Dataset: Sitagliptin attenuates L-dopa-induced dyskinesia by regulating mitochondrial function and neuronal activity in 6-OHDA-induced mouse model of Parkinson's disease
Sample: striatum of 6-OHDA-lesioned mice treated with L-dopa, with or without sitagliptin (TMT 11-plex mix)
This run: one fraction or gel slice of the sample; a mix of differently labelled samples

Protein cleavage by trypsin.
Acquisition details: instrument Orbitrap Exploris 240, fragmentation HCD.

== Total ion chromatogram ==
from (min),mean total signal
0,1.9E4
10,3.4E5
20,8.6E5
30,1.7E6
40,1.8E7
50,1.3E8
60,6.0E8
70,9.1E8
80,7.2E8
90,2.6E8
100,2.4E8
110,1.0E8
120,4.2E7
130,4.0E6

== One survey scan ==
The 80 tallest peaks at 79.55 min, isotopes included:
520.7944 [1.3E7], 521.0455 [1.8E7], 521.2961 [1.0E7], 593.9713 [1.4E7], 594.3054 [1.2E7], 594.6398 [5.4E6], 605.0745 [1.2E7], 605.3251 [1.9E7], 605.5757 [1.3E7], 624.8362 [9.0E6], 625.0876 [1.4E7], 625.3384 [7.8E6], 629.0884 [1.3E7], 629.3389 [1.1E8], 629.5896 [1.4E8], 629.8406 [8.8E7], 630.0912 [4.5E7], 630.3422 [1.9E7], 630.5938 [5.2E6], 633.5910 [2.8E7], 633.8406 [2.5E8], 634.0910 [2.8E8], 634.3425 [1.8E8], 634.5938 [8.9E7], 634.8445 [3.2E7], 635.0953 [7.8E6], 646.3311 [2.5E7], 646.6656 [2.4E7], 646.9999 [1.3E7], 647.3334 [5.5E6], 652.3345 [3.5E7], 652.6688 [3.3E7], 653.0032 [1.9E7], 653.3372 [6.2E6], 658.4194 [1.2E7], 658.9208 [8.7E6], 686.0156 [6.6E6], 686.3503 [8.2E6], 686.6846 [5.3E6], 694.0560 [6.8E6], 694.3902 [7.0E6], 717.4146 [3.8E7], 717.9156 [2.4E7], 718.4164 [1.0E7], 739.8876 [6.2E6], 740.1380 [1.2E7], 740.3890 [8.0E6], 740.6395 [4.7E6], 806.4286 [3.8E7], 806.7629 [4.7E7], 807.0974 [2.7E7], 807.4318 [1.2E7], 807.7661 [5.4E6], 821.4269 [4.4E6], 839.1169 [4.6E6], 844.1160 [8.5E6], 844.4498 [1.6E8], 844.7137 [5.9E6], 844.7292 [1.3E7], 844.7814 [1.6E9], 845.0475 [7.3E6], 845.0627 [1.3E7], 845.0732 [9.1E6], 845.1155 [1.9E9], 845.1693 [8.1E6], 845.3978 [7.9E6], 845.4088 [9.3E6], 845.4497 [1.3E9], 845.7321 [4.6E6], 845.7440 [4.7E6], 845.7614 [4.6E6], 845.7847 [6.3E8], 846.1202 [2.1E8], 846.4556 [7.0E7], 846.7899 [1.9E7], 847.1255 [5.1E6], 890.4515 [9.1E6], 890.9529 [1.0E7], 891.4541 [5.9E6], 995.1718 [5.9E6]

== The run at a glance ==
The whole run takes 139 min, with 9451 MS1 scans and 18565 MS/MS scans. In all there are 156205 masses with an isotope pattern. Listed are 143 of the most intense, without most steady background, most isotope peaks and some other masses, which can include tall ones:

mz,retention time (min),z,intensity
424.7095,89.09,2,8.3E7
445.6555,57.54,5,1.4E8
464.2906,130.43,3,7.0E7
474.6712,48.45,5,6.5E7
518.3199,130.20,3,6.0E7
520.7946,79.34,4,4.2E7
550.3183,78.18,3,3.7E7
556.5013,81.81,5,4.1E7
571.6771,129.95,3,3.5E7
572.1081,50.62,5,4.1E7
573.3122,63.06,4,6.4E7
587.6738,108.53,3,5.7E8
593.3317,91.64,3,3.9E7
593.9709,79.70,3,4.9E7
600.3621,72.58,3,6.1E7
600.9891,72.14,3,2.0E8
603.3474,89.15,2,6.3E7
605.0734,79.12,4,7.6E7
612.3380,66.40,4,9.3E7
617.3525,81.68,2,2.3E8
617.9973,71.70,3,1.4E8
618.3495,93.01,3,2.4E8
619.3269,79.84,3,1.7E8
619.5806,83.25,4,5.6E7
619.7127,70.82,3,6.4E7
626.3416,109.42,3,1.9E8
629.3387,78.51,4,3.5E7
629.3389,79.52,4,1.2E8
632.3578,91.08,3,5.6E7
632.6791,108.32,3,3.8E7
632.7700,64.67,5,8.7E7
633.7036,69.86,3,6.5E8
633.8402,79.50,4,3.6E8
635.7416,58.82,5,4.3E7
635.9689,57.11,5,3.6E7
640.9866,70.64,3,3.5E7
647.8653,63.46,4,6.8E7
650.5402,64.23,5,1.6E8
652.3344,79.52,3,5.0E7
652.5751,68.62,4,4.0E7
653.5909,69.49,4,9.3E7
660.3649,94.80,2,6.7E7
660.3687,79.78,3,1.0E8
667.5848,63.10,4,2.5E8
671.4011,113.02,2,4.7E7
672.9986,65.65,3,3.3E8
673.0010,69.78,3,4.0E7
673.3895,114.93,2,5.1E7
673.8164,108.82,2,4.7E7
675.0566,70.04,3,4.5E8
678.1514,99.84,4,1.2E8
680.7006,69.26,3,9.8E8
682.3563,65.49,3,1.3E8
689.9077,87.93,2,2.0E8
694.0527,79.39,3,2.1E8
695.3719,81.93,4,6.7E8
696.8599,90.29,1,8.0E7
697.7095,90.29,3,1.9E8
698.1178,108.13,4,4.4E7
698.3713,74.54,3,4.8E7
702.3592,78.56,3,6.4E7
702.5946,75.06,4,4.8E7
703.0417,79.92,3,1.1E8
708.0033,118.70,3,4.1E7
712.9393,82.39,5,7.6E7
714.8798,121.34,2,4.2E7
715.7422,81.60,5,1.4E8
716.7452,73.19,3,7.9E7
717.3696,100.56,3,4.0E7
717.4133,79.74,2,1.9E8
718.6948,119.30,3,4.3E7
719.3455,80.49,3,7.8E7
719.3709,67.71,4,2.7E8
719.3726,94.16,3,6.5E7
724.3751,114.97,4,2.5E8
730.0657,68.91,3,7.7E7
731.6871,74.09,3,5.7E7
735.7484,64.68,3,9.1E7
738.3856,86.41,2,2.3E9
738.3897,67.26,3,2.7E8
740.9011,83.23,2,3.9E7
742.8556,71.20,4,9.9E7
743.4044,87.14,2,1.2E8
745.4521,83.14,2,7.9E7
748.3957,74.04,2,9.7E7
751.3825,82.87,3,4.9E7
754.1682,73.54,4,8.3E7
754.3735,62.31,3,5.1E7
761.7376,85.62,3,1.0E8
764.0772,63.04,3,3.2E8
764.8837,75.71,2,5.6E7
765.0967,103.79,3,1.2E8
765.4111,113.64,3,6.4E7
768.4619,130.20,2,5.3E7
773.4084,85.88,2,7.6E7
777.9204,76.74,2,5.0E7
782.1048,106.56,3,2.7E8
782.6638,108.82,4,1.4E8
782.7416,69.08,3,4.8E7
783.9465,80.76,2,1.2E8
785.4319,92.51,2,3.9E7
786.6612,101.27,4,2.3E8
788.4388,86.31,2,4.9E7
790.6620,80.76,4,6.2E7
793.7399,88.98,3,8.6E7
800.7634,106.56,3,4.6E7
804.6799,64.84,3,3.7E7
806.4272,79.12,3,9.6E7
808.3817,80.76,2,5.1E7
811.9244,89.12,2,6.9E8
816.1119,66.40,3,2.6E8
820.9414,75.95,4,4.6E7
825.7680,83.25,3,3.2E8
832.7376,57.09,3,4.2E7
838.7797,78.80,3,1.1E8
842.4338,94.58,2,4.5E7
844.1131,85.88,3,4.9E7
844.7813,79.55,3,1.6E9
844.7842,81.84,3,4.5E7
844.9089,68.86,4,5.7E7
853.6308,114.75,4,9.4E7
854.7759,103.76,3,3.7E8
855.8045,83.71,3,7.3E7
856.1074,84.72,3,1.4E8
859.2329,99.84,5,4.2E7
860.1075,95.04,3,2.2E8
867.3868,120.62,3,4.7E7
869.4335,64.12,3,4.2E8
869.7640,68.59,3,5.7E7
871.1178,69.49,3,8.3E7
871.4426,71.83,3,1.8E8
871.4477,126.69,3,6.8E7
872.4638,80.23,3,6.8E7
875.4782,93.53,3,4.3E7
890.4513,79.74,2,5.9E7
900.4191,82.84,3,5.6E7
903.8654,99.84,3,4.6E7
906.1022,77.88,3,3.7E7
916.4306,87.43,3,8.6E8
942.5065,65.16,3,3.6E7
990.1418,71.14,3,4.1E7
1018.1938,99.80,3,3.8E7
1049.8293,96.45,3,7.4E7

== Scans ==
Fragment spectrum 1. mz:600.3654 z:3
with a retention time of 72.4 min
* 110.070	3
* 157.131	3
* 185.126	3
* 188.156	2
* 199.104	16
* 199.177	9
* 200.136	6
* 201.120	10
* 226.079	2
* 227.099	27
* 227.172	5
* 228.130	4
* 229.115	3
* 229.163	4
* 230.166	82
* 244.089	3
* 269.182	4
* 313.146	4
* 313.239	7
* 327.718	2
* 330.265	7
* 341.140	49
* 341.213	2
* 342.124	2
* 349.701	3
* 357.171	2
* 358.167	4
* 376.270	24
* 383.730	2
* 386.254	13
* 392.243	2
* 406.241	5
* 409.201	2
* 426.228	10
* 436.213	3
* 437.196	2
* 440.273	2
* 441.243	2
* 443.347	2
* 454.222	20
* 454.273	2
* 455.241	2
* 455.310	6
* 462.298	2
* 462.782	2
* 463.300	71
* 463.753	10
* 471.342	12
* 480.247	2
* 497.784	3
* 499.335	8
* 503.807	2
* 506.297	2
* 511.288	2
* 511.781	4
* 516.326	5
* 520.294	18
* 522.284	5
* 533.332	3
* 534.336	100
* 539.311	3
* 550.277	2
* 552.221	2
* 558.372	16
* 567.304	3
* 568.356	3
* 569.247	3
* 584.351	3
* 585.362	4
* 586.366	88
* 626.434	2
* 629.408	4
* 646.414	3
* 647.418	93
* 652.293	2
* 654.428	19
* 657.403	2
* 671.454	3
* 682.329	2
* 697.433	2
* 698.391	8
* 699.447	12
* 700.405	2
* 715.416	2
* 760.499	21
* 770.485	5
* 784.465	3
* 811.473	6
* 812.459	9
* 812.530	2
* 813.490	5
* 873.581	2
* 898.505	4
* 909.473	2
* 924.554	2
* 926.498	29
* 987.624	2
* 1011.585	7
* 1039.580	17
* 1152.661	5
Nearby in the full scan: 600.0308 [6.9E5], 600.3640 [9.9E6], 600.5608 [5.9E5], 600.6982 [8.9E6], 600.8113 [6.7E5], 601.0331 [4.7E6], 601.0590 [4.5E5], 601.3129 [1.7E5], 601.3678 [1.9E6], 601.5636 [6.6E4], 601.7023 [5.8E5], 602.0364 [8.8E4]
Marked peaks: 376.270 y1, 463.300 y2, 534.336 y3, 647.418 y4, 760.499 y5, 873.581 y6, 987.624 y7, 229.115 b2, 586.366 b3, 812.459 b5, 926.498 b6, 463.753 b6(2+), 1039.580 b7, 520.294 b7(2+), 1152.661 b8, 516.326 y3-18, 629.408 y4-18, 568.356 b3-18, 909.473 b6-17, 455.241 b6-17(2+), 511.288 b7-18(2+), 511.781 b7-17(2+), 201.120 a2, 558.372 a3, 784.465 a5, 898.505 a6, 1011.585 a7, 157.131 internal-LA-28, 185.126 internal-LA, 199.104 internal-PE-28, 199.177 internal-LL-28, 200.136 internal-NL-28, 226.079 internal-EN-18, 227.099 internal-PE, 227.172 internal-LL, 228.130 internal-NL, 244.089 internal-EN, 341.140 internal-PEN, 341.213 internal-NLL, 357.171 internal-ENL, 443.347 internal-LK[+229.1629]-28, 454.222 internal-PENL, 455.310 internal-K[+229.1629]P, 471.342 internal-LK[+229.1629], 567.304 internal-PENLL, 584.351 internal-K[+229.1629]PE, 697.433 internal-LK[+229.1629]PE, 698.391 internal-K[+229.1629]PEN, 230.166 cleaved tag
Peptide: DLK[+229.1629]PENLLLASK[+229.1629] (very high)
From: Calcium/calmodulin-dependent protein kinase type II subunit beta (Camk2b, P28652) (or a close relative)

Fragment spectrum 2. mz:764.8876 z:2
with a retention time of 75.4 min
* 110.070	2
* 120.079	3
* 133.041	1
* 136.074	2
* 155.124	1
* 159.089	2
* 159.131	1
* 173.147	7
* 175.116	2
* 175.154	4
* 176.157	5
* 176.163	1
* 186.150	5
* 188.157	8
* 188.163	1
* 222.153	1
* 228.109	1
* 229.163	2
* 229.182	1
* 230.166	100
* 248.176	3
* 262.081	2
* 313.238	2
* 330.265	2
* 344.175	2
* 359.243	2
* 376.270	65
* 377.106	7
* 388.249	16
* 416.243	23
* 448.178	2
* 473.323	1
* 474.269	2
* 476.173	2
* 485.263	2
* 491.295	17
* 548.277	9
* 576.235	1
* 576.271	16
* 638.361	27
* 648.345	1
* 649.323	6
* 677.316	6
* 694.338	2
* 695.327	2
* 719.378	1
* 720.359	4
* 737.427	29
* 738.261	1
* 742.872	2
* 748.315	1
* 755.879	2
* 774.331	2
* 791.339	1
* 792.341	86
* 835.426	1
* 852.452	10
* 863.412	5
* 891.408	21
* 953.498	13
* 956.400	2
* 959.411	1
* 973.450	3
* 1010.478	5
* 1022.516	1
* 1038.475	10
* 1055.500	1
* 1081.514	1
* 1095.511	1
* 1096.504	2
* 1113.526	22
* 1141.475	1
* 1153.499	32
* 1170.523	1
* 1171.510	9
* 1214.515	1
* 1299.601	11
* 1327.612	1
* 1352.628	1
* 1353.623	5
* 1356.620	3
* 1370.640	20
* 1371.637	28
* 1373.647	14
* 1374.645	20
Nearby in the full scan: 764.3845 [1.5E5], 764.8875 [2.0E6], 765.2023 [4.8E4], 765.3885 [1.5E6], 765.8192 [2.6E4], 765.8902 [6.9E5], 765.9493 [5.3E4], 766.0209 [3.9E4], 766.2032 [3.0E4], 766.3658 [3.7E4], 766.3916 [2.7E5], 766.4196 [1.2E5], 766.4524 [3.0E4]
Marked peaks: 376.270 y1, 491.295 y2, 638.361 y3, 737.427 y4, 852.452 y5, 953.498 y6, 1113.526 y7, 416.243 b1, 576.271 b2, 677.316 b3, 792.341 b4, 891.408 b5, 1038.475 b6, 1153.499 b7, 359.243 y1-17, 474.269 y2-17, 835.426 y5-17, 1095.511 y7-18, 1096.504 y7-17, 774.331 b4-18, 388.249 a1, 548.277 a2, 649.323 a3, 863.412 a5, 1010.478 a6, 755.879 precursor-18(2+), 262.081 internal-C[+57.0215]T, 377.106 internal-C[+57.0215]TD, 476.173 internal-C[+57.0215]TDV, 120.079 immonium F, 133.041 immonium C(cam), 159.089 immonium W, 230.166 cleaved tag
Peptide: [+229.1629]-WC[+57.0215]TDVFDK[+229.1629] (very high)
From: Heat shock 70 kDa protein 12A (Hspa12a, Q8K0U4)

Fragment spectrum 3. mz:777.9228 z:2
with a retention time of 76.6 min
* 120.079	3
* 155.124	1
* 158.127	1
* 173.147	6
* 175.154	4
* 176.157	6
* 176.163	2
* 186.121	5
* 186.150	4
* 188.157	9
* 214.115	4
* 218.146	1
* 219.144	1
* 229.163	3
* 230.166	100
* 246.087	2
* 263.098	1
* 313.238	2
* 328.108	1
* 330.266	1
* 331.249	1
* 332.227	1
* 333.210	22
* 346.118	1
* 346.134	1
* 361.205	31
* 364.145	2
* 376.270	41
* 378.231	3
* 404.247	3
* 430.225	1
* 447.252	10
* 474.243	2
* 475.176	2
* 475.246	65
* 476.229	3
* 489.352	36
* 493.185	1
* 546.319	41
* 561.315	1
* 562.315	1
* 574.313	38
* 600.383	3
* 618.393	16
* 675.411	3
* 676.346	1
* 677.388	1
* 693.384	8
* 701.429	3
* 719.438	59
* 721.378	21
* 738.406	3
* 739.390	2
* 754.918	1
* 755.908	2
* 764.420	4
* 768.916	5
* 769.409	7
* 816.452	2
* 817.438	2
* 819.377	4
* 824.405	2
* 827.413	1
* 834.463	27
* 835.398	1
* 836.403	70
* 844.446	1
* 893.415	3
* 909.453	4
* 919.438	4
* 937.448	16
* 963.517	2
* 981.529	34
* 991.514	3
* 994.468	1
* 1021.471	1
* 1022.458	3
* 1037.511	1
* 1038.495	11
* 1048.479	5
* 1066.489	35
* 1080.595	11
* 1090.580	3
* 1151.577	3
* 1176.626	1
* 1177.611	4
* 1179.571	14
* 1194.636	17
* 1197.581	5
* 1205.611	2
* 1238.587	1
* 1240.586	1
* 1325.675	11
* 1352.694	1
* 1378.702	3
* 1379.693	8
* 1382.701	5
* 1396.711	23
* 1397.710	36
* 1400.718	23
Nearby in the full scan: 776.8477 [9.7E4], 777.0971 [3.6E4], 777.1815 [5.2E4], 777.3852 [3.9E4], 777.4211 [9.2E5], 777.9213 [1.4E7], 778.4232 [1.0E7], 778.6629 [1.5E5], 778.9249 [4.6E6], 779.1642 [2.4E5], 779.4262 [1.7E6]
Marked peaks: 376.270 y1, 489.352 y2, 618.393 y3, 719.438 y4, 834.463 y5, 981.529 y6, 1080.595 y7, 1194.636 y8, 361.205 b1, 475.246 b2, 574.313 b3, 721.378 b4, 836.403 b5, 937.448 b6, 1066.489 b7, 1179.571 b8, 600.383 y3-18, 701.429 y4-18, 816.452 y5-18, 817.438 y5-17, 963.517 y6-18, 1176.626 y8-18, 1177.611 y8-17, 819.377 b5-17, 919.438 b6-18, 1048.479 b7-18, 333.210 a1, 447.252 a2, 546.319 a3, 693.384 a4, 909.453 a6, 1038.495 a7, 1151.577 a8, 768.916 precursor-18(2+), 769.409 precursor-17(2+), 186.121 internal-NV-28, 214.115 internal-NV, 263.098 internal-FD, 328.108 internal-DTE-18, 346.118 internal-DTE, 346.134 internal-FDT-18, 364.145 internal-FDT, 493.185 internal-FDTE, 120.079 immonium F, 230.166 cleaved tag
Peptide: [+229.1629]-MNVFDTELK[+229.1629] (very high)
From: Sarcoplasmic/endoplasmic reticulum calcium ATPase 2 (Atp2a2, O55143)

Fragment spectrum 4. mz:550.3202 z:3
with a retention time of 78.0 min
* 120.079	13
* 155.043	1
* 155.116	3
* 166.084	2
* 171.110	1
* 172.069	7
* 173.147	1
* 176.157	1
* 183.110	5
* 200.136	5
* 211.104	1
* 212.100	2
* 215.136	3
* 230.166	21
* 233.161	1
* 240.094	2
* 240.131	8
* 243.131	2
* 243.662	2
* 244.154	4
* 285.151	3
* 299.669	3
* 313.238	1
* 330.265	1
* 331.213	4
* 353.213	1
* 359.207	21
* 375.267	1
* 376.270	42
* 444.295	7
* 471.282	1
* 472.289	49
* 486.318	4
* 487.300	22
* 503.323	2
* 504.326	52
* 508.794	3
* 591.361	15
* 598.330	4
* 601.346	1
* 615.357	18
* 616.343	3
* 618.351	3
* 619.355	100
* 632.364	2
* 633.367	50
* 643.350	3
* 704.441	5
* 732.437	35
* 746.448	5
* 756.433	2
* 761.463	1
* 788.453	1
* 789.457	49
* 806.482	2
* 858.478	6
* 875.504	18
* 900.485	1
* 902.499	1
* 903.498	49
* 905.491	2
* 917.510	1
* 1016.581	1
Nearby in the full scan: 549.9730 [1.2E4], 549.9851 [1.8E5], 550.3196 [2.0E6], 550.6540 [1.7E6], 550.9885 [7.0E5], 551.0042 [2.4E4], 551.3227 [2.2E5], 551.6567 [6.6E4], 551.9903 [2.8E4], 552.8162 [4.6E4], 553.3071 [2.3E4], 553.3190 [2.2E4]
Marked peaks: 376.270 y1, 504.326 y2, 633.367 y3, 746.448 y4, 917.510 y6, 359.207 b1, 472.289 b2, 619.355 b3, 732.437 b4, 789.457 b5, 903.498 b6, 1016.581 b7, 486.318 y2-18, 487.300 y2-17, 244.154 y2-17(2+), 615.357 y3-18, 616.343 y3-17, 900.485 y6-17, 601.346 b3-18, 331.213 a1, 444.295 a2, 591.361 a3, 704.441 a4, 761.463 a5, 875.504 a6, 171.110 internal-LG, 172.069 internal-GN, 215.136 internal-IE-28, 243.131 internal-IE, 285.151 internal-LGN, 120.079 immonium F, 230.166 cleaved tag
Peptide: [+229.1629]-ELFLGNIEQK[+229.1629] (very high)
From: Complex I assembly factor ACAD9, mitochondrial (Acad9, Q8JZN5)

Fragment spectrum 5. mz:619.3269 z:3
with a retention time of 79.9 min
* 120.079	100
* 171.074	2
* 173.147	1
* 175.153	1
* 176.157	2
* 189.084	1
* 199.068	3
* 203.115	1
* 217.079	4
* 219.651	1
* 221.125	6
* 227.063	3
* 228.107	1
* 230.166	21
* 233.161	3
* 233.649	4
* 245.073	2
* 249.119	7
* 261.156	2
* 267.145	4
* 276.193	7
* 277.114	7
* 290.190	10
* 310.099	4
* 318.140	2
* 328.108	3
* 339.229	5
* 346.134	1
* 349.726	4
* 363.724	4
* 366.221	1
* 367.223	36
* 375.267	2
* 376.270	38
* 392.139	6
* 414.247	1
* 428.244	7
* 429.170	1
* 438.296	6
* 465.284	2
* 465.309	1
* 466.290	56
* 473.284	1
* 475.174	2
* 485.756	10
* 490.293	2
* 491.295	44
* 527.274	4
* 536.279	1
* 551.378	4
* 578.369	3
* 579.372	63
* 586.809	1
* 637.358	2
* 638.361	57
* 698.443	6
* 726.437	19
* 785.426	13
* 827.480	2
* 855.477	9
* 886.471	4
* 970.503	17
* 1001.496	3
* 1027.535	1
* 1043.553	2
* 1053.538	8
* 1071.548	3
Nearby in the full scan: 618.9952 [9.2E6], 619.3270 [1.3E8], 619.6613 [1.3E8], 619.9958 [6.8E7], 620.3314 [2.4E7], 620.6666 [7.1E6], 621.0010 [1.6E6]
Marked peaks: 376.270 y1, 491.295 y2, 638.361 y3, 785.426 y4, 886.471 y5, 1001.496 y6, 367.223 b1, 466.290 b2, 233.649 b2(2+), 579.372 b3, 290.190 b3(2+), 726.437 b4, 363.724 b4(2+), 855.477 b5, 428.244 b5(2+), 970.503 b6, 485.756 b6(2+), 1071.548 b7, 536.279 b7(2+), 473.284 y2-18, 1053.538 b7-18, 527.274 b7-18(2+), 339.229 a1, 438.296 a2, 551.378 a3, 698.443 a4, 827.480 a5, 1043.553 a7, 189.084 internal-DT-28, 199.068 internal-DT-18, 217.079 internal-DT, 221.125 internal-TF-28, 227.063 internal-ED-18, 233.161 internal-LF-28, 245.073 internal-ED, 249.119 internal-TF, 261.156 internal-LF, 277.114 internal-FE, 392.139 internal-FED, 120.079 immonium F, 230.166 cleaved tag
Peptide: [+229.1629]-HVLFEDTFFDK[+229.1629] (very high)
From: Synaptic vesicle glycoprotein 2B (Sv2b, Q8BG39)

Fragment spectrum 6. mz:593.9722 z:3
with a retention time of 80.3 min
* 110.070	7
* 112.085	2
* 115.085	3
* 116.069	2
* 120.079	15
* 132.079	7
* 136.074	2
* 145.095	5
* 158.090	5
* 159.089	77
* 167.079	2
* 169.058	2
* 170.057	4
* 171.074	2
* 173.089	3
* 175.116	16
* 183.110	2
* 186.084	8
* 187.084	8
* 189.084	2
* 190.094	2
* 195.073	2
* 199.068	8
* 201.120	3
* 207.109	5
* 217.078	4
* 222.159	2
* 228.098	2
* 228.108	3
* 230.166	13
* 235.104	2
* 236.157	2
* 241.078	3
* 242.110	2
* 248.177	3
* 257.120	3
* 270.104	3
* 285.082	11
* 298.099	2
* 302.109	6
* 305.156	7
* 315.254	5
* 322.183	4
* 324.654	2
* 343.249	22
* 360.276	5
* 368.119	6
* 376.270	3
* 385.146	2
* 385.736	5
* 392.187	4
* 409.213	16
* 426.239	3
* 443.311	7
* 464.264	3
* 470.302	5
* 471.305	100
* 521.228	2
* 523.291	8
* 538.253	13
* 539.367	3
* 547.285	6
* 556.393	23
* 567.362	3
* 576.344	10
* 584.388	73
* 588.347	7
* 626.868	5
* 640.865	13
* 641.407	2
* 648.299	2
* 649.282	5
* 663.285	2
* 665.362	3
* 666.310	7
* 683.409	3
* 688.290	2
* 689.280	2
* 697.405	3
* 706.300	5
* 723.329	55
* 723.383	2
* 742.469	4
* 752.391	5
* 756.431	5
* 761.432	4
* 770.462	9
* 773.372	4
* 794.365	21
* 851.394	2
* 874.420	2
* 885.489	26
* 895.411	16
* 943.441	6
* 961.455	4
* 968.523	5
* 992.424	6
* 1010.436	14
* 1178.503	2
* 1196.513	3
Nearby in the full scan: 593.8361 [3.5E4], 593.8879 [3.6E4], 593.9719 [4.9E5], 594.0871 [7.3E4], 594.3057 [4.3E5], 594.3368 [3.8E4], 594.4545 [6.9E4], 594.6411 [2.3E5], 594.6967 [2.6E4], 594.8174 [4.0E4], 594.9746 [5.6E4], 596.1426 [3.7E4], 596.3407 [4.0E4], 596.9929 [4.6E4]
Marked peaks: 175.116 y1, 322.183 y2, 409.213 y3, 538.253 y4, 666.310 y5, 723.329 y6, 794.365 y7, 895.411 y8, 1010.436 y9, 1196.513 y10, 343.249 b1, 471.305 b2, 584.388 b3, 770.462 b4, 885.489 b5, 158.090 y1-17, 305.156 y2-17, 392.187 y3-17, 521.228 y4-17, 648.299 y5-18, 649.282 y5-17, 324.654 y5-18(2+), 706.300 y6-17, 992.424 y9-18, 1178.503 y10-18, 567.362 b3-17, 968.523 b6-18, 315.254 a1, 443.311 a2, 556.393 a3, 742.469 a4, 145.095 internal-TA-28, 173.089 internal-TA, 186.084 internal-GQ, 189.084 internal-DT-28, 199.068 internal-DT-18, 207.109 internal-SF-28, 217.078 internal-DT, 235.104 internal-SF, 257.120 internal-AGQ, 302.109 internal-WD, 112.085 immonium R-17, 120.079 immonium F, 159.089 immonium W, 230.166 cleaved tag
Peptide: [+229.1629]-LQIWDTAGQESFR (very high)
From: Ras-related protein Rab-2A (Rab2a, P53994) (or a close relative)

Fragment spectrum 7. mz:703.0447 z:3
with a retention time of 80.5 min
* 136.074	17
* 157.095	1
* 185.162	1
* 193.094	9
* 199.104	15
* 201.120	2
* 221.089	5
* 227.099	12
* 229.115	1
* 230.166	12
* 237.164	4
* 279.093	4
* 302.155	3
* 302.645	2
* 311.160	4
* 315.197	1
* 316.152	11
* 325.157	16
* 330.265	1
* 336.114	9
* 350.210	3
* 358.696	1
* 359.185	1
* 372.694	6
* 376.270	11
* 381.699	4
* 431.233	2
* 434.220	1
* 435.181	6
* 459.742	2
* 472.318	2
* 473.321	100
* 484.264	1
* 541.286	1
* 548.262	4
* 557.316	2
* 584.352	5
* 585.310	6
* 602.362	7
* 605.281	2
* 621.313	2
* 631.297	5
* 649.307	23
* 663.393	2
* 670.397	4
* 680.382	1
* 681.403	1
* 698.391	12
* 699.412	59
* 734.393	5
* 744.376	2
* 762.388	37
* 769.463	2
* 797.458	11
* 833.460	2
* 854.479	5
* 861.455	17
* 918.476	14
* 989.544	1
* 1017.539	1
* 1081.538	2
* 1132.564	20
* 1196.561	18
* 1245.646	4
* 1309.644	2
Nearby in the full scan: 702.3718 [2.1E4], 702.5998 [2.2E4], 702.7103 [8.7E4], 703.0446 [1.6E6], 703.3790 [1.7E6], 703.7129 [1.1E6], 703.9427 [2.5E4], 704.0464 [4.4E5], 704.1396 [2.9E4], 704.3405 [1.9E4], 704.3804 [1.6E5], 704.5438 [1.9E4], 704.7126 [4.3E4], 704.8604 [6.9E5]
Marked peaks: 376.270 y1, 473.321 y2, 237.164 y2(2+), 602.362 y3, 699.412 y4, 350.210 y4(2+), 434.220 b2, 548.262 b3, 649.307 b4, 762.388 b5, 861.455 b6, 918.476 b7, 1081.538 b8, 1196.561 b9, 1309.644 b10, 584.352 y3-18, 681.403 y4-18, 484.264 b3-64, 585.310 b4-64, 631.297 b4-18, 698.391 b5-64, 744.376 b5-18, 797.458 b6-64, 854.479 b7-64, 1017.539 b8-64, 1132.564 b9-64, 1245.646 b10-64, 621.313 a4, 734.393 a5, 833.460 a6, 157.095 internal-VG, 193.094 internal-GY-28, 199.104 internal-PE-28, 201.120 internal-DL-28, 221.089 internal-GY, 227.099 internal-PE, 229.115 internal-DL, 279.093 internal-YD, 336.114 internal-GYD, 435.181 internal-VGYD, 136.074 immonium Y, 230.166 cleaved tag
Peptide: [+229.1629]-GM[+15.9949]NTLVGYDLVPEPK[+229.1629] (very high)
From: Cytochrome c oxidase subunit 5A, mitochondrial (Cox5a, P12787)

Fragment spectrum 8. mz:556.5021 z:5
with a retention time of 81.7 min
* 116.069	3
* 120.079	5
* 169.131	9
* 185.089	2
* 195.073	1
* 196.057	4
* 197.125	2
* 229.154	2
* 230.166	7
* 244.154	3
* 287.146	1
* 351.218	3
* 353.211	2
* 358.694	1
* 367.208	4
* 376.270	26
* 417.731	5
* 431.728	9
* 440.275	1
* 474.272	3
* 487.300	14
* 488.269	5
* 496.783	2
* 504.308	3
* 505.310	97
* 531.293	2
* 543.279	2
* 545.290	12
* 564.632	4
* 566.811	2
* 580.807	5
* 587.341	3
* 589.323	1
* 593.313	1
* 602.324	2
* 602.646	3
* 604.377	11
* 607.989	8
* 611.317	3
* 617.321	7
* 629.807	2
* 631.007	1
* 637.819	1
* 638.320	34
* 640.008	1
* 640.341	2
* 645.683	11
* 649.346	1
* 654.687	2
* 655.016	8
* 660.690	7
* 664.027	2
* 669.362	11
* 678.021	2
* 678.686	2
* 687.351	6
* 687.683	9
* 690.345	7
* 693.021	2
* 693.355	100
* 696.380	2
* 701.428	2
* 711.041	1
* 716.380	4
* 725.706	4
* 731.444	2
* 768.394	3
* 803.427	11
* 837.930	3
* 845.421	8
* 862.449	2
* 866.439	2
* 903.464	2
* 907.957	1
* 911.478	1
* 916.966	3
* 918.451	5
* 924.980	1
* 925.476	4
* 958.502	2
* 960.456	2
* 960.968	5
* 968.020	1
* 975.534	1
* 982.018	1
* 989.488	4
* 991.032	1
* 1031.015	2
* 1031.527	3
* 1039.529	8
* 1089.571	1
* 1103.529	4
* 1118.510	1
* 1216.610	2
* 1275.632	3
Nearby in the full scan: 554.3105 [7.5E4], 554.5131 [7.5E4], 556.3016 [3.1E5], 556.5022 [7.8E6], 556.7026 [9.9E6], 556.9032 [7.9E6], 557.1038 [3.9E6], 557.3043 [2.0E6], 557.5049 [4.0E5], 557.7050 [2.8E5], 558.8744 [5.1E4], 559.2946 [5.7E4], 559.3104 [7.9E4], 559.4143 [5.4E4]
Marked peaks: 376.270 y1, 505.310 y2, 701.428 y4, 351.218 y4(2+), 229.154 b2(2+), 367.208 b4(2+), 862.449 b5, 431.728 b5(2+), 975.534 b6, 488.269 b6(2+), 1089.571 b7, 545.290 b7(2+), 580.807 b8(2+), 1275.632 b9, 638.320 b9(2+), 768.394 b11(2+), 564.632 b12(3+), 925.476 b14(2+), 617.321 b14(3+), 982.018 b15(2+), 655.016 b15(3+), 1039.529 b16(2+), 693.355 b16(3+), 725.706 b17(3+), 487.300 y2-18, 244.154 y2-18(2+), 440.275 b2-17, 587.341 b3-17, 716.380 b4-17, 358.694 b4-17(2+), 845.421 b5-17, 958.502 b6-17, 629.807 b9-17(2+), 837.930 b12-17(2+), 866.439 b13-17(2+), 916.966 b14-17(2+), 1031.015 b16-17(2+), 169.131 internal-PV-28, 197.125 internal-PV, 474.272 internal-LFRG, 120.079 immonium F, 230.166 cleaved tag
Peptide: [+229.1629]-ARFEELNADLFRGTLDPVEK[+229.1629] (very high)
From: Heat shock cognate 71 kDa protein (Hspa8, P63017)

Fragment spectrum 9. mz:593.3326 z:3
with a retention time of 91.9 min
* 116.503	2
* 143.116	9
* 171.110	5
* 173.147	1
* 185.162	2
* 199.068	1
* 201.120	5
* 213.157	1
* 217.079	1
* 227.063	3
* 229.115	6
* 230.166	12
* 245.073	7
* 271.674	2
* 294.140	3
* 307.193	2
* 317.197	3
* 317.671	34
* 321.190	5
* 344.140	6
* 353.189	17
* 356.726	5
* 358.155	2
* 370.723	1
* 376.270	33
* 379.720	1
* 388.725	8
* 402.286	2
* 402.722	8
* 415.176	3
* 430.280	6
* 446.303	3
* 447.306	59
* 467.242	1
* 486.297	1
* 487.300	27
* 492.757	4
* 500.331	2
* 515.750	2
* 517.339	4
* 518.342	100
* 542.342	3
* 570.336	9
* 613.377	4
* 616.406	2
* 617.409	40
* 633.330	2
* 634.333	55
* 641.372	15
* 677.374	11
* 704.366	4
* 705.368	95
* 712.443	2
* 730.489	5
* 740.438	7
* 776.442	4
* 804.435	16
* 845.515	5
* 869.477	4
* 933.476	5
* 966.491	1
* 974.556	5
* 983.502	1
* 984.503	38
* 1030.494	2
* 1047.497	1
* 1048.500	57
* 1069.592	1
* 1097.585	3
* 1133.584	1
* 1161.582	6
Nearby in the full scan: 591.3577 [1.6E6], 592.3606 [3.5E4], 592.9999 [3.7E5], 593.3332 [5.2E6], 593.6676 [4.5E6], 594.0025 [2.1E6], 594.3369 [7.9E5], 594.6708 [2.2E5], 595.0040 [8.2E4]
Marked peaks: 376.270 y1, 447.306 y2, 518.342 y3, 617.409 y4, 730.489 y5, 845.515 y6, 974.556 y7, 317.197 b1, 430.280 b2, 487.300 b3, 634.333 b4, 705.368 b5, 804.435 b6, 933.476 b7, 1048.500 b8, 1161.582 b9, 500.331 y3-18, 570.336 b4-64, 641.372 b5-64, 740.438 b6-64, 869.477 b7-64, 984.503 b8-64, 1030.494 b8-18, 1097.585 b9-64, 402.286 a2, 677.374 a5, 776.442 a6, 1133.584 a9, 143.116 internal-LG-28, 171.110 internal-LG, 185.162 internal-LV-28, 201.120 internal-VE-28, 213.157 internal-LV, 217.079 internal-ED-28, 227.063 internal-ED-18, 229.115 internal-VE, 245.073 internal-ED, 344.140 internal-VED, 358.155 internal-EDL, 415.176 internal-AVED, 230.166 cleaved tag
Peptide: [+229.1629]-SLGM[+15.9949]AVEDLVAAK[+229.1629] (very high)
From: Ketimine reductase mu-crystallin (Crym, O54983)

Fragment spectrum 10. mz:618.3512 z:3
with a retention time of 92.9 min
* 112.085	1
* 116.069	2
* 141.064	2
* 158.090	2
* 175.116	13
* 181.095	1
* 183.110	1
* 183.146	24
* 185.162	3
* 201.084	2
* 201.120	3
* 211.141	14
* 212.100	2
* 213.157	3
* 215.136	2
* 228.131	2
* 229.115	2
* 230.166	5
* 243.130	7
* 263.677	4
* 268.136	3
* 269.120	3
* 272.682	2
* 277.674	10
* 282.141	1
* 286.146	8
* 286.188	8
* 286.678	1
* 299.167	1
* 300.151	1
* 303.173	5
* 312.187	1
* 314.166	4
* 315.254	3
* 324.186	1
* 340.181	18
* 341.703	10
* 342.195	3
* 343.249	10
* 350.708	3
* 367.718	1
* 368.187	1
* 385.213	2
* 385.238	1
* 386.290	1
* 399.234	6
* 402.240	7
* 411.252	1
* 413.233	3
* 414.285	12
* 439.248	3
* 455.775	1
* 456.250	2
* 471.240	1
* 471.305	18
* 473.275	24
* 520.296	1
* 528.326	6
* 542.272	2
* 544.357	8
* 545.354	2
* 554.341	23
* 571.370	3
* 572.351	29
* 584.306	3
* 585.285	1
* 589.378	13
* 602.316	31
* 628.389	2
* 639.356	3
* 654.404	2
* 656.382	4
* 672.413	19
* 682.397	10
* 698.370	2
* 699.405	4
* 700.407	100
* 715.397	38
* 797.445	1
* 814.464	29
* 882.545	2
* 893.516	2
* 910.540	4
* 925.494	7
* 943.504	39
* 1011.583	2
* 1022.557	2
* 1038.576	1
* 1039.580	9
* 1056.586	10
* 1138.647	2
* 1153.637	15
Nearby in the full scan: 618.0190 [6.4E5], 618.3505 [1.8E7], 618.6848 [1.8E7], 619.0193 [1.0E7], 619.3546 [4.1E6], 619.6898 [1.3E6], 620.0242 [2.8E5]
Marked peaks: 175.116 y1, 303.173 y2, 402.240 y3, 473.275 y4, 602.316 y5, 715.397 y6, 814.464 y7, 943.504 y8, 1056.586 y9, 1153.637 y10, 343.249 b1, 414.285 b2, 471.305 b3, 572.351 b4, 700.407 b5, 910.540 b7, 1039.580 b8, 1138.647 b9, 158.090 y1-17, 286.146 y2-17, 385.213 y3-17, 456.250 y4-17, 584.306 y5-18, 585.285 y5-17, 698.370 y6-17, 797.445 y7-17, 925.494 y8-18, 1038.576 y9-18, 554.341 b4-18, 682.397 b5-18, 893.516 b7-17, 1022.557 b8-17, 315.254 a1, 386.290 a2, 544.357 a4, 672.413 a5, 882.545 a7, 1011.583 a8, 183.146 internal-PL-28, 185.162 internal-VL-28, 201.084 internal-EA, 201.120 internal-EV-28, 211.141 internal-PL, 213.157 internal-VL, 215.136 internal-LE-28, 228.131 internal-VQ, 229.115 internal-EV, 243.130 internal-LE, 282.141 internal-EAV-18, 299.167 internal-AVQ, 300.151 internal-EAV, 314.166 internal-LEA, 324.186 internal-LEV-18, 340.181 internal-PLE, 342.195 internal-LEV, 413.233 internal-VLEA, 439.248 internal-PLEV, 471.240 internal-EVLE, 112.085 immonium R-17, 230.166 cleaved tag
Peptide: [+229.1629]-LAGTQPLEVLEAVQR (very high)
From: Ubiquitin-like modifier-activating enzyme 1 (Uba1, Q02053)

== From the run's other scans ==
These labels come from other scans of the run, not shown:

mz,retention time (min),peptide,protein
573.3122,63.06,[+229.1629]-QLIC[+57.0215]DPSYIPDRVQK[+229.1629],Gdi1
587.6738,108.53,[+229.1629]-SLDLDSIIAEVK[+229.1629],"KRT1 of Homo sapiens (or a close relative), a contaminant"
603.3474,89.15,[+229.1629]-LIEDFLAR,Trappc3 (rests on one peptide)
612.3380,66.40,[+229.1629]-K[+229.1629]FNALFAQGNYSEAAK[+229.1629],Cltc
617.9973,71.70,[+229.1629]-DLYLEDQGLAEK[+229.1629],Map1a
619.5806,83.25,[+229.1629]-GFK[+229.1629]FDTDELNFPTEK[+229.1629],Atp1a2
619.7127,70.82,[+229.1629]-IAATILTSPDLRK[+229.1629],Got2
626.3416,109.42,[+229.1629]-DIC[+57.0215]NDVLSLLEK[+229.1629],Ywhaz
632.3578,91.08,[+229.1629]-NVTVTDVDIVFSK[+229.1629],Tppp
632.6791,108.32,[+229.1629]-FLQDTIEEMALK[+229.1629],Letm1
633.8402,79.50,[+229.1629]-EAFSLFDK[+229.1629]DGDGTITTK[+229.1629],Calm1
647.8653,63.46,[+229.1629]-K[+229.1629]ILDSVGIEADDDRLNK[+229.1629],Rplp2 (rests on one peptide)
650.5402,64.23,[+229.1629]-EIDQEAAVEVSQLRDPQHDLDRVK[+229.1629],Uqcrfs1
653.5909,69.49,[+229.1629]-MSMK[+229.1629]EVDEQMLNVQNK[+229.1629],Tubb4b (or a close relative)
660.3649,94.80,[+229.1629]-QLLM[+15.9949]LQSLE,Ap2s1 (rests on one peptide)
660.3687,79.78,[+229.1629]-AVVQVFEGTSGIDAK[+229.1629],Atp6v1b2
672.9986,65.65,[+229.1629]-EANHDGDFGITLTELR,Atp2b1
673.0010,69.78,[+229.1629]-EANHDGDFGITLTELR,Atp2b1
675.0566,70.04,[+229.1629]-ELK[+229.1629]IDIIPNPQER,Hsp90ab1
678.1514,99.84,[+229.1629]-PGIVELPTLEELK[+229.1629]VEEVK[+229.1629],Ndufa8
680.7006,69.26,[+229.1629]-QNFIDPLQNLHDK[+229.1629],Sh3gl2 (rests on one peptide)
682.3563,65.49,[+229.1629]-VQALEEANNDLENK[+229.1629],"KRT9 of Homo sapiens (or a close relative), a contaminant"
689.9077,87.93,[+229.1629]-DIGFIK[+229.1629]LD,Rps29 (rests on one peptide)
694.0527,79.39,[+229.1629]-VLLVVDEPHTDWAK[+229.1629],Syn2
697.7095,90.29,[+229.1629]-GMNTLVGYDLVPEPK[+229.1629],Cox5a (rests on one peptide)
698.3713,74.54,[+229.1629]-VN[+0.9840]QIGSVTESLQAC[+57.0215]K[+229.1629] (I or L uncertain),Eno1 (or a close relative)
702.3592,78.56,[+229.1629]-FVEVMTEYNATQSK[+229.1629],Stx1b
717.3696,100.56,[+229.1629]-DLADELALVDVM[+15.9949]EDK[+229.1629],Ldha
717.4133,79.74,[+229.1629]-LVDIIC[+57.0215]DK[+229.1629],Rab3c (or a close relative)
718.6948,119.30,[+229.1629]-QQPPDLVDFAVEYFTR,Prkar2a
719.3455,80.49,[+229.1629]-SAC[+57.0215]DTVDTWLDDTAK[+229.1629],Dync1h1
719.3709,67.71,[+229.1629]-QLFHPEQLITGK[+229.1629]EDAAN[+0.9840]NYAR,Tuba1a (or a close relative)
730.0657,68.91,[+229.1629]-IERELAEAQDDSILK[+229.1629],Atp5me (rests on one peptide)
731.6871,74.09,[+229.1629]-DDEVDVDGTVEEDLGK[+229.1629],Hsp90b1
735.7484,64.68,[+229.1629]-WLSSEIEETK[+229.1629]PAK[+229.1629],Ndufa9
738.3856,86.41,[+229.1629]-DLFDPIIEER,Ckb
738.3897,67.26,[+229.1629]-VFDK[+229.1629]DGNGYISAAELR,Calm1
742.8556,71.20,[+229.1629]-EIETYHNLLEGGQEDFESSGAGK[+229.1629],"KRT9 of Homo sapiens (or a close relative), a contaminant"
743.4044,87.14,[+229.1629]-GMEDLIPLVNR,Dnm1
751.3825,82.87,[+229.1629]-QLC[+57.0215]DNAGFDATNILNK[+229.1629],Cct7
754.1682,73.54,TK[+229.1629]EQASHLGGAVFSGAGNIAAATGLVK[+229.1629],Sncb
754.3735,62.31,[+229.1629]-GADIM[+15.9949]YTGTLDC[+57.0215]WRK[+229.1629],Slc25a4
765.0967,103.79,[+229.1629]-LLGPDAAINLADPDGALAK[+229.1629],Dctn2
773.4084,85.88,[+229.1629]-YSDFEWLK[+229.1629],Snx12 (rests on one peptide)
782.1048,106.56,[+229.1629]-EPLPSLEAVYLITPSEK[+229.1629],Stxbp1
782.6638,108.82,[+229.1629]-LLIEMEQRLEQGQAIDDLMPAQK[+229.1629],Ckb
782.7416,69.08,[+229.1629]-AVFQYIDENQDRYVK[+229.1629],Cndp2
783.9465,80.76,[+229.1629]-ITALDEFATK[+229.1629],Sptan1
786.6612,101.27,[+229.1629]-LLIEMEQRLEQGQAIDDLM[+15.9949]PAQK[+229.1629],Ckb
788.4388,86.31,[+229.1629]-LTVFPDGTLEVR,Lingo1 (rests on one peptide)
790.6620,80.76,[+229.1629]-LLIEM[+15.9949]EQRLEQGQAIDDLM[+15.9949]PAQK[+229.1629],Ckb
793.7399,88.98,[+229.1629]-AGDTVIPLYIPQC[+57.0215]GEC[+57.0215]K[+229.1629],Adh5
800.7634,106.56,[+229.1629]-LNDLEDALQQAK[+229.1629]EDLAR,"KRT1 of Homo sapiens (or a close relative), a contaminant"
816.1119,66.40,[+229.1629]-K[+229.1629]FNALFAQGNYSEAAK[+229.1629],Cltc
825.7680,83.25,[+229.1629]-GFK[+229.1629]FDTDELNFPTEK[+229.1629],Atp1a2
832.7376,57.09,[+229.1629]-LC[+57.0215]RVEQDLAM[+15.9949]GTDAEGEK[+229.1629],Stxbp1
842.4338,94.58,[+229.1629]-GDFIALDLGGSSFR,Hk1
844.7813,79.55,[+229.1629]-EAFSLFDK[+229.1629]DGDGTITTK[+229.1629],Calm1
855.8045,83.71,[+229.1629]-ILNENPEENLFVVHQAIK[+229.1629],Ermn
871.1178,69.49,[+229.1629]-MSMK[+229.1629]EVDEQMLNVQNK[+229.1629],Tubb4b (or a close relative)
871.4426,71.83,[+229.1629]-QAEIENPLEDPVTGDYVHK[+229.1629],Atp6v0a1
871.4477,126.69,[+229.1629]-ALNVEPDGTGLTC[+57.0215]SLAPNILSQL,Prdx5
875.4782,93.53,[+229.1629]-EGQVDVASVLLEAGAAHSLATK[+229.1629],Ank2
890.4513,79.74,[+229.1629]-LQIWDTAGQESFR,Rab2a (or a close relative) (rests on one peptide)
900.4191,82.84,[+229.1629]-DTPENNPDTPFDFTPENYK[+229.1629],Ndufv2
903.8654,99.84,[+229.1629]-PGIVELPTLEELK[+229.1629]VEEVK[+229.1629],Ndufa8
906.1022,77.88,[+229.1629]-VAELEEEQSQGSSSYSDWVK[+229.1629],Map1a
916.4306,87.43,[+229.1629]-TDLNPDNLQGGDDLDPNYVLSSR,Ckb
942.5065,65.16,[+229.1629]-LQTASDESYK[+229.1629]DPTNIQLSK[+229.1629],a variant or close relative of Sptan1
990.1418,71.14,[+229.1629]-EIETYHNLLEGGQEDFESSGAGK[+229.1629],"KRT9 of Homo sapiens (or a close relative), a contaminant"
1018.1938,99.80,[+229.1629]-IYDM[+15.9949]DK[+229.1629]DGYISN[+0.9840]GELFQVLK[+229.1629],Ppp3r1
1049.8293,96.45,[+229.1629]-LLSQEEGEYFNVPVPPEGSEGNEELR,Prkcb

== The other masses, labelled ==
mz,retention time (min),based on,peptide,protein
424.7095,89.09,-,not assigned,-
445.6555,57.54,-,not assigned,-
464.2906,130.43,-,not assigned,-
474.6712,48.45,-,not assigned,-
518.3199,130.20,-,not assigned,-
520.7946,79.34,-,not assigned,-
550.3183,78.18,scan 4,[+229.1629]-ELFLGNIEQK[+229.1629],Acad9
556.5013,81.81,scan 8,[+229.1629]-ARFEELNADLFRGTLDPVEK[+229.1629],Hspa8
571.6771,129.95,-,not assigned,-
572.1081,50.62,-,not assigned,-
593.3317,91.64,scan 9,[+229.1629]-SLGM[+15.9949]AVEDLVAAK[+229.1629],Crym
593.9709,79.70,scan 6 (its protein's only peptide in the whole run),[+229.1629]-LQIWDTAGQESFR,Rab2a (or a close relative) (rests on one peptide)
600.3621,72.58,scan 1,DLK[+229.1629]PENLLLASK[+229.1629],Camk2b (or a close relative)
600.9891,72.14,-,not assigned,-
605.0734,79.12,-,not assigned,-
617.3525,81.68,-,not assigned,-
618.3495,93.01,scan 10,[+229.1629]-LAGTQPLEVLEAVQR,Uba1
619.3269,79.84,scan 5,[+229.1629]-HVLFEDTFFDK[+229.1629],Sv2b
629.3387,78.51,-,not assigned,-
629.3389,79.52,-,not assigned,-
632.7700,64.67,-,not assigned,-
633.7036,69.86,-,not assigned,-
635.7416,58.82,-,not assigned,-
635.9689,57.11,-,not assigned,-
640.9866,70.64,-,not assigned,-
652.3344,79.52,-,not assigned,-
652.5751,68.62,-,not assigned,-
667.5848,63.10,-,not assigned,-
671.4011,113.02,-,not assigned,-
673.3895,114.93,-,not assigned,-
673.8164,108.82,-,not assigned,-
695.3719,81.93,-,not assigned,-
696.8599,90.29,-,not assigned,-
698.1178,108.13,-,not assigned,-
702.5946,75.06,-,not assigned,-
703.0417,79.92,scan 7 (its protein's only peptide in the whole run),[+229.1629]-GM[+15.9949]NTLVGYDLVPEPK[+229.1629],Cox5a (rests on one peptide)
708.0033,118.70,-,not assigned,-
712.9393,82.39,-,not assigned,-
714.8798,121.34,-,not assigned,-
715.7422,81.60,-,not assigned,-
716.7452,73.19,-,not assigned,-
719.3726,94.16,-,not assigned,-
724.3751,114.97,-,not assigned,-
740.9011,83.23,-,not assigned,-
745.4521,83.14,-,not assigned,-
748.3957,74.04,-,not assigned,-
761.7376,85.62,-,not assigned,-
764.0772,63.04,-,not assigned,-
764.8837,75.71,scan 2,[+229.1629]-WC[+57.0215]TDVFDK[+229.1629],Hspa12a
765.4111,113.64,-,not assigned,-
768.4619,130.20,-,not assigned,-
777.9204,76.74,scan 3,[+229.1629]-MNVFDTELK[+229.1629],Atp2a2
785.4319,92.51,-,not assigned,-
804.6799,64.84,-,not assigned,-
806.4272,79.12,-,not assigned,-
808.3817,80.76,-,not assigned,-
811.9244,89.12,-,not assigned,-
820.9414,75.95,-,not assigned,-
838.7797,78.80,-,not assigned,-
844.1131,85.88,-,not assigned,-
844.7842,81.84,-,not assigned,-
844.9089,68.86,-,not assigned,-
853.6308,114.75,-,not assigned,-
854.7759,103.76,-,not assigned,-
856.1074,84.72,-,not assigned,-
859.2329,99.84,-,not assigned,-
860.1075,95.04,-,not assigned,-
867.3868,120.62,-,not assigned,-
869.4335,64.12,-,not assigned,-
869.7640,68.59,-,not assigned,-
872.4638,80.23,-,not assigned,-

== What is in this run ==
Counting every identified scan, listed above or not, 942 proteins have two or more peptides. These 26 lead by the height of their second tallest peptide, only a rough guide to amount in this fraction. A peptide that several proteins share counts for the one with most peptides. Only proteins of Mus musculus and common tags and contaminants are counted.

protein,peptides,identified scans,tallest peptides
"Creatine kinase B-type (Ckb, Q04447)",25,149,2.3E9 8.6E8 2.3E8
"Calmodulin-1 (Calm1, P0DP26)",9,40,3.6E8 2.7E8 5.1E6
"Keratin, type I cytoskeletal 9 (KRT9, P35527, Homo sapiens), a common contaminant",7,17,1.3E8 9.9E7 1.3E6
"Alpha-enolase (Eno1, P17182)",10,36,6.7E7 4.8E7 3.4E7
"Keratin, type II cytoskeletal 1 (KRT1, P04264, Homo sapiens), a common contaminant",6,25,5.7E8 4.6E7 2.3E6
"Syntaxin-binding protein 1 (Stxbp1, O08599)",6,15,2.7E8 4.2E7 2.8E6
"Heat shock cognate 71 kDa protein (Hspa8, P63017)",17,55,2.5E9 4.1E7 2.3E7
"Microtubule-associated protein 1A (Map1a, Q9QYR6)",9,12,1.4E8 3.7E7 4.4E6
"Spectrin alpha chain, non-erythrocytic 1 (Sptan1, P16546)",34,49,1.2E8 3.6E7 2.8E7
"Hexokinase-1 (Hk1, P17710)",12,15,4.5E7 3.3E7 2.6E6
"Rab GDP dissociation inhibitor alpha (Gdi1, P50396)",5,23,6.4E7 3.2E7 5.0E5
"Sodium/potassium-transporting ATPase subunit alpha-2 (Atp1a2, Q6PIE5)",6,21,3.2E8 3.2E7 1.2E6
"Fascin (Fscn1, Q61553)",8,20,6.0E7 3.2E7 1.4E6
"Tubulin beta-4B chain (Tubb4b, P68372)",7,50,8.3E7 3.0E7 1.0E7
"ATP synthase F(1) complex subunit alpha, mitochondrial (Atp5f1a, Q03265)",9,57,3.1E7 2.7E7 2.5E6
"Aconitate hydratase, mitochondrial (Aco2, Q99KI0)",14,20,3.1E7 2.7E7 1.1E7
"Tubulin beta-4A chain (Tubb4a, Q9D6F9)",14,58,2.7E7 2.6E7 1.6E7
"Albumin (Alb, P07724)",11,39,5.1E7 2.5E7 4.3E6
"Dihydropyrimidinase-related protein 2 (Dpysl2, O08553)",10,34,4.0E7 2.5E7 1.9E7
"Dihydropyrimidinase-related protein 3 (Dpysl3, Q62188)",5,25,3.8E7 2.2E7 4.3E5
"Calcium/calmodulin-dependent protein kinase type II subunit beta (Camk2b, P28652)",7,13,6.1E7 2.2E7 6.9E6
"Guanine deaminase (Gda, Q9R111)",3,4,3.1E7 2.1E7 2.5E5
"Sodium/potassium-transporting ATPase subunit alpha-3 (Atp1a3, Q6PIC6)",19,52,2.3E7 2.0E7 8.9E6
"Tubulin alpha-1A chain (Tuba1a, P68369) (or a close relative)",23,79,2.7E8 1.9E7 5.9E6
"Cullin-associated NEDD8-dissociated protein 1 (Cand1, Q6ZQ38)",3,9,1.8E7 1.7E7 9.2E5
"Tubulin polymerization-promoting protein (Tppp, Q7TQD2)",5,11,5.6E7 1.6E7 1.2E6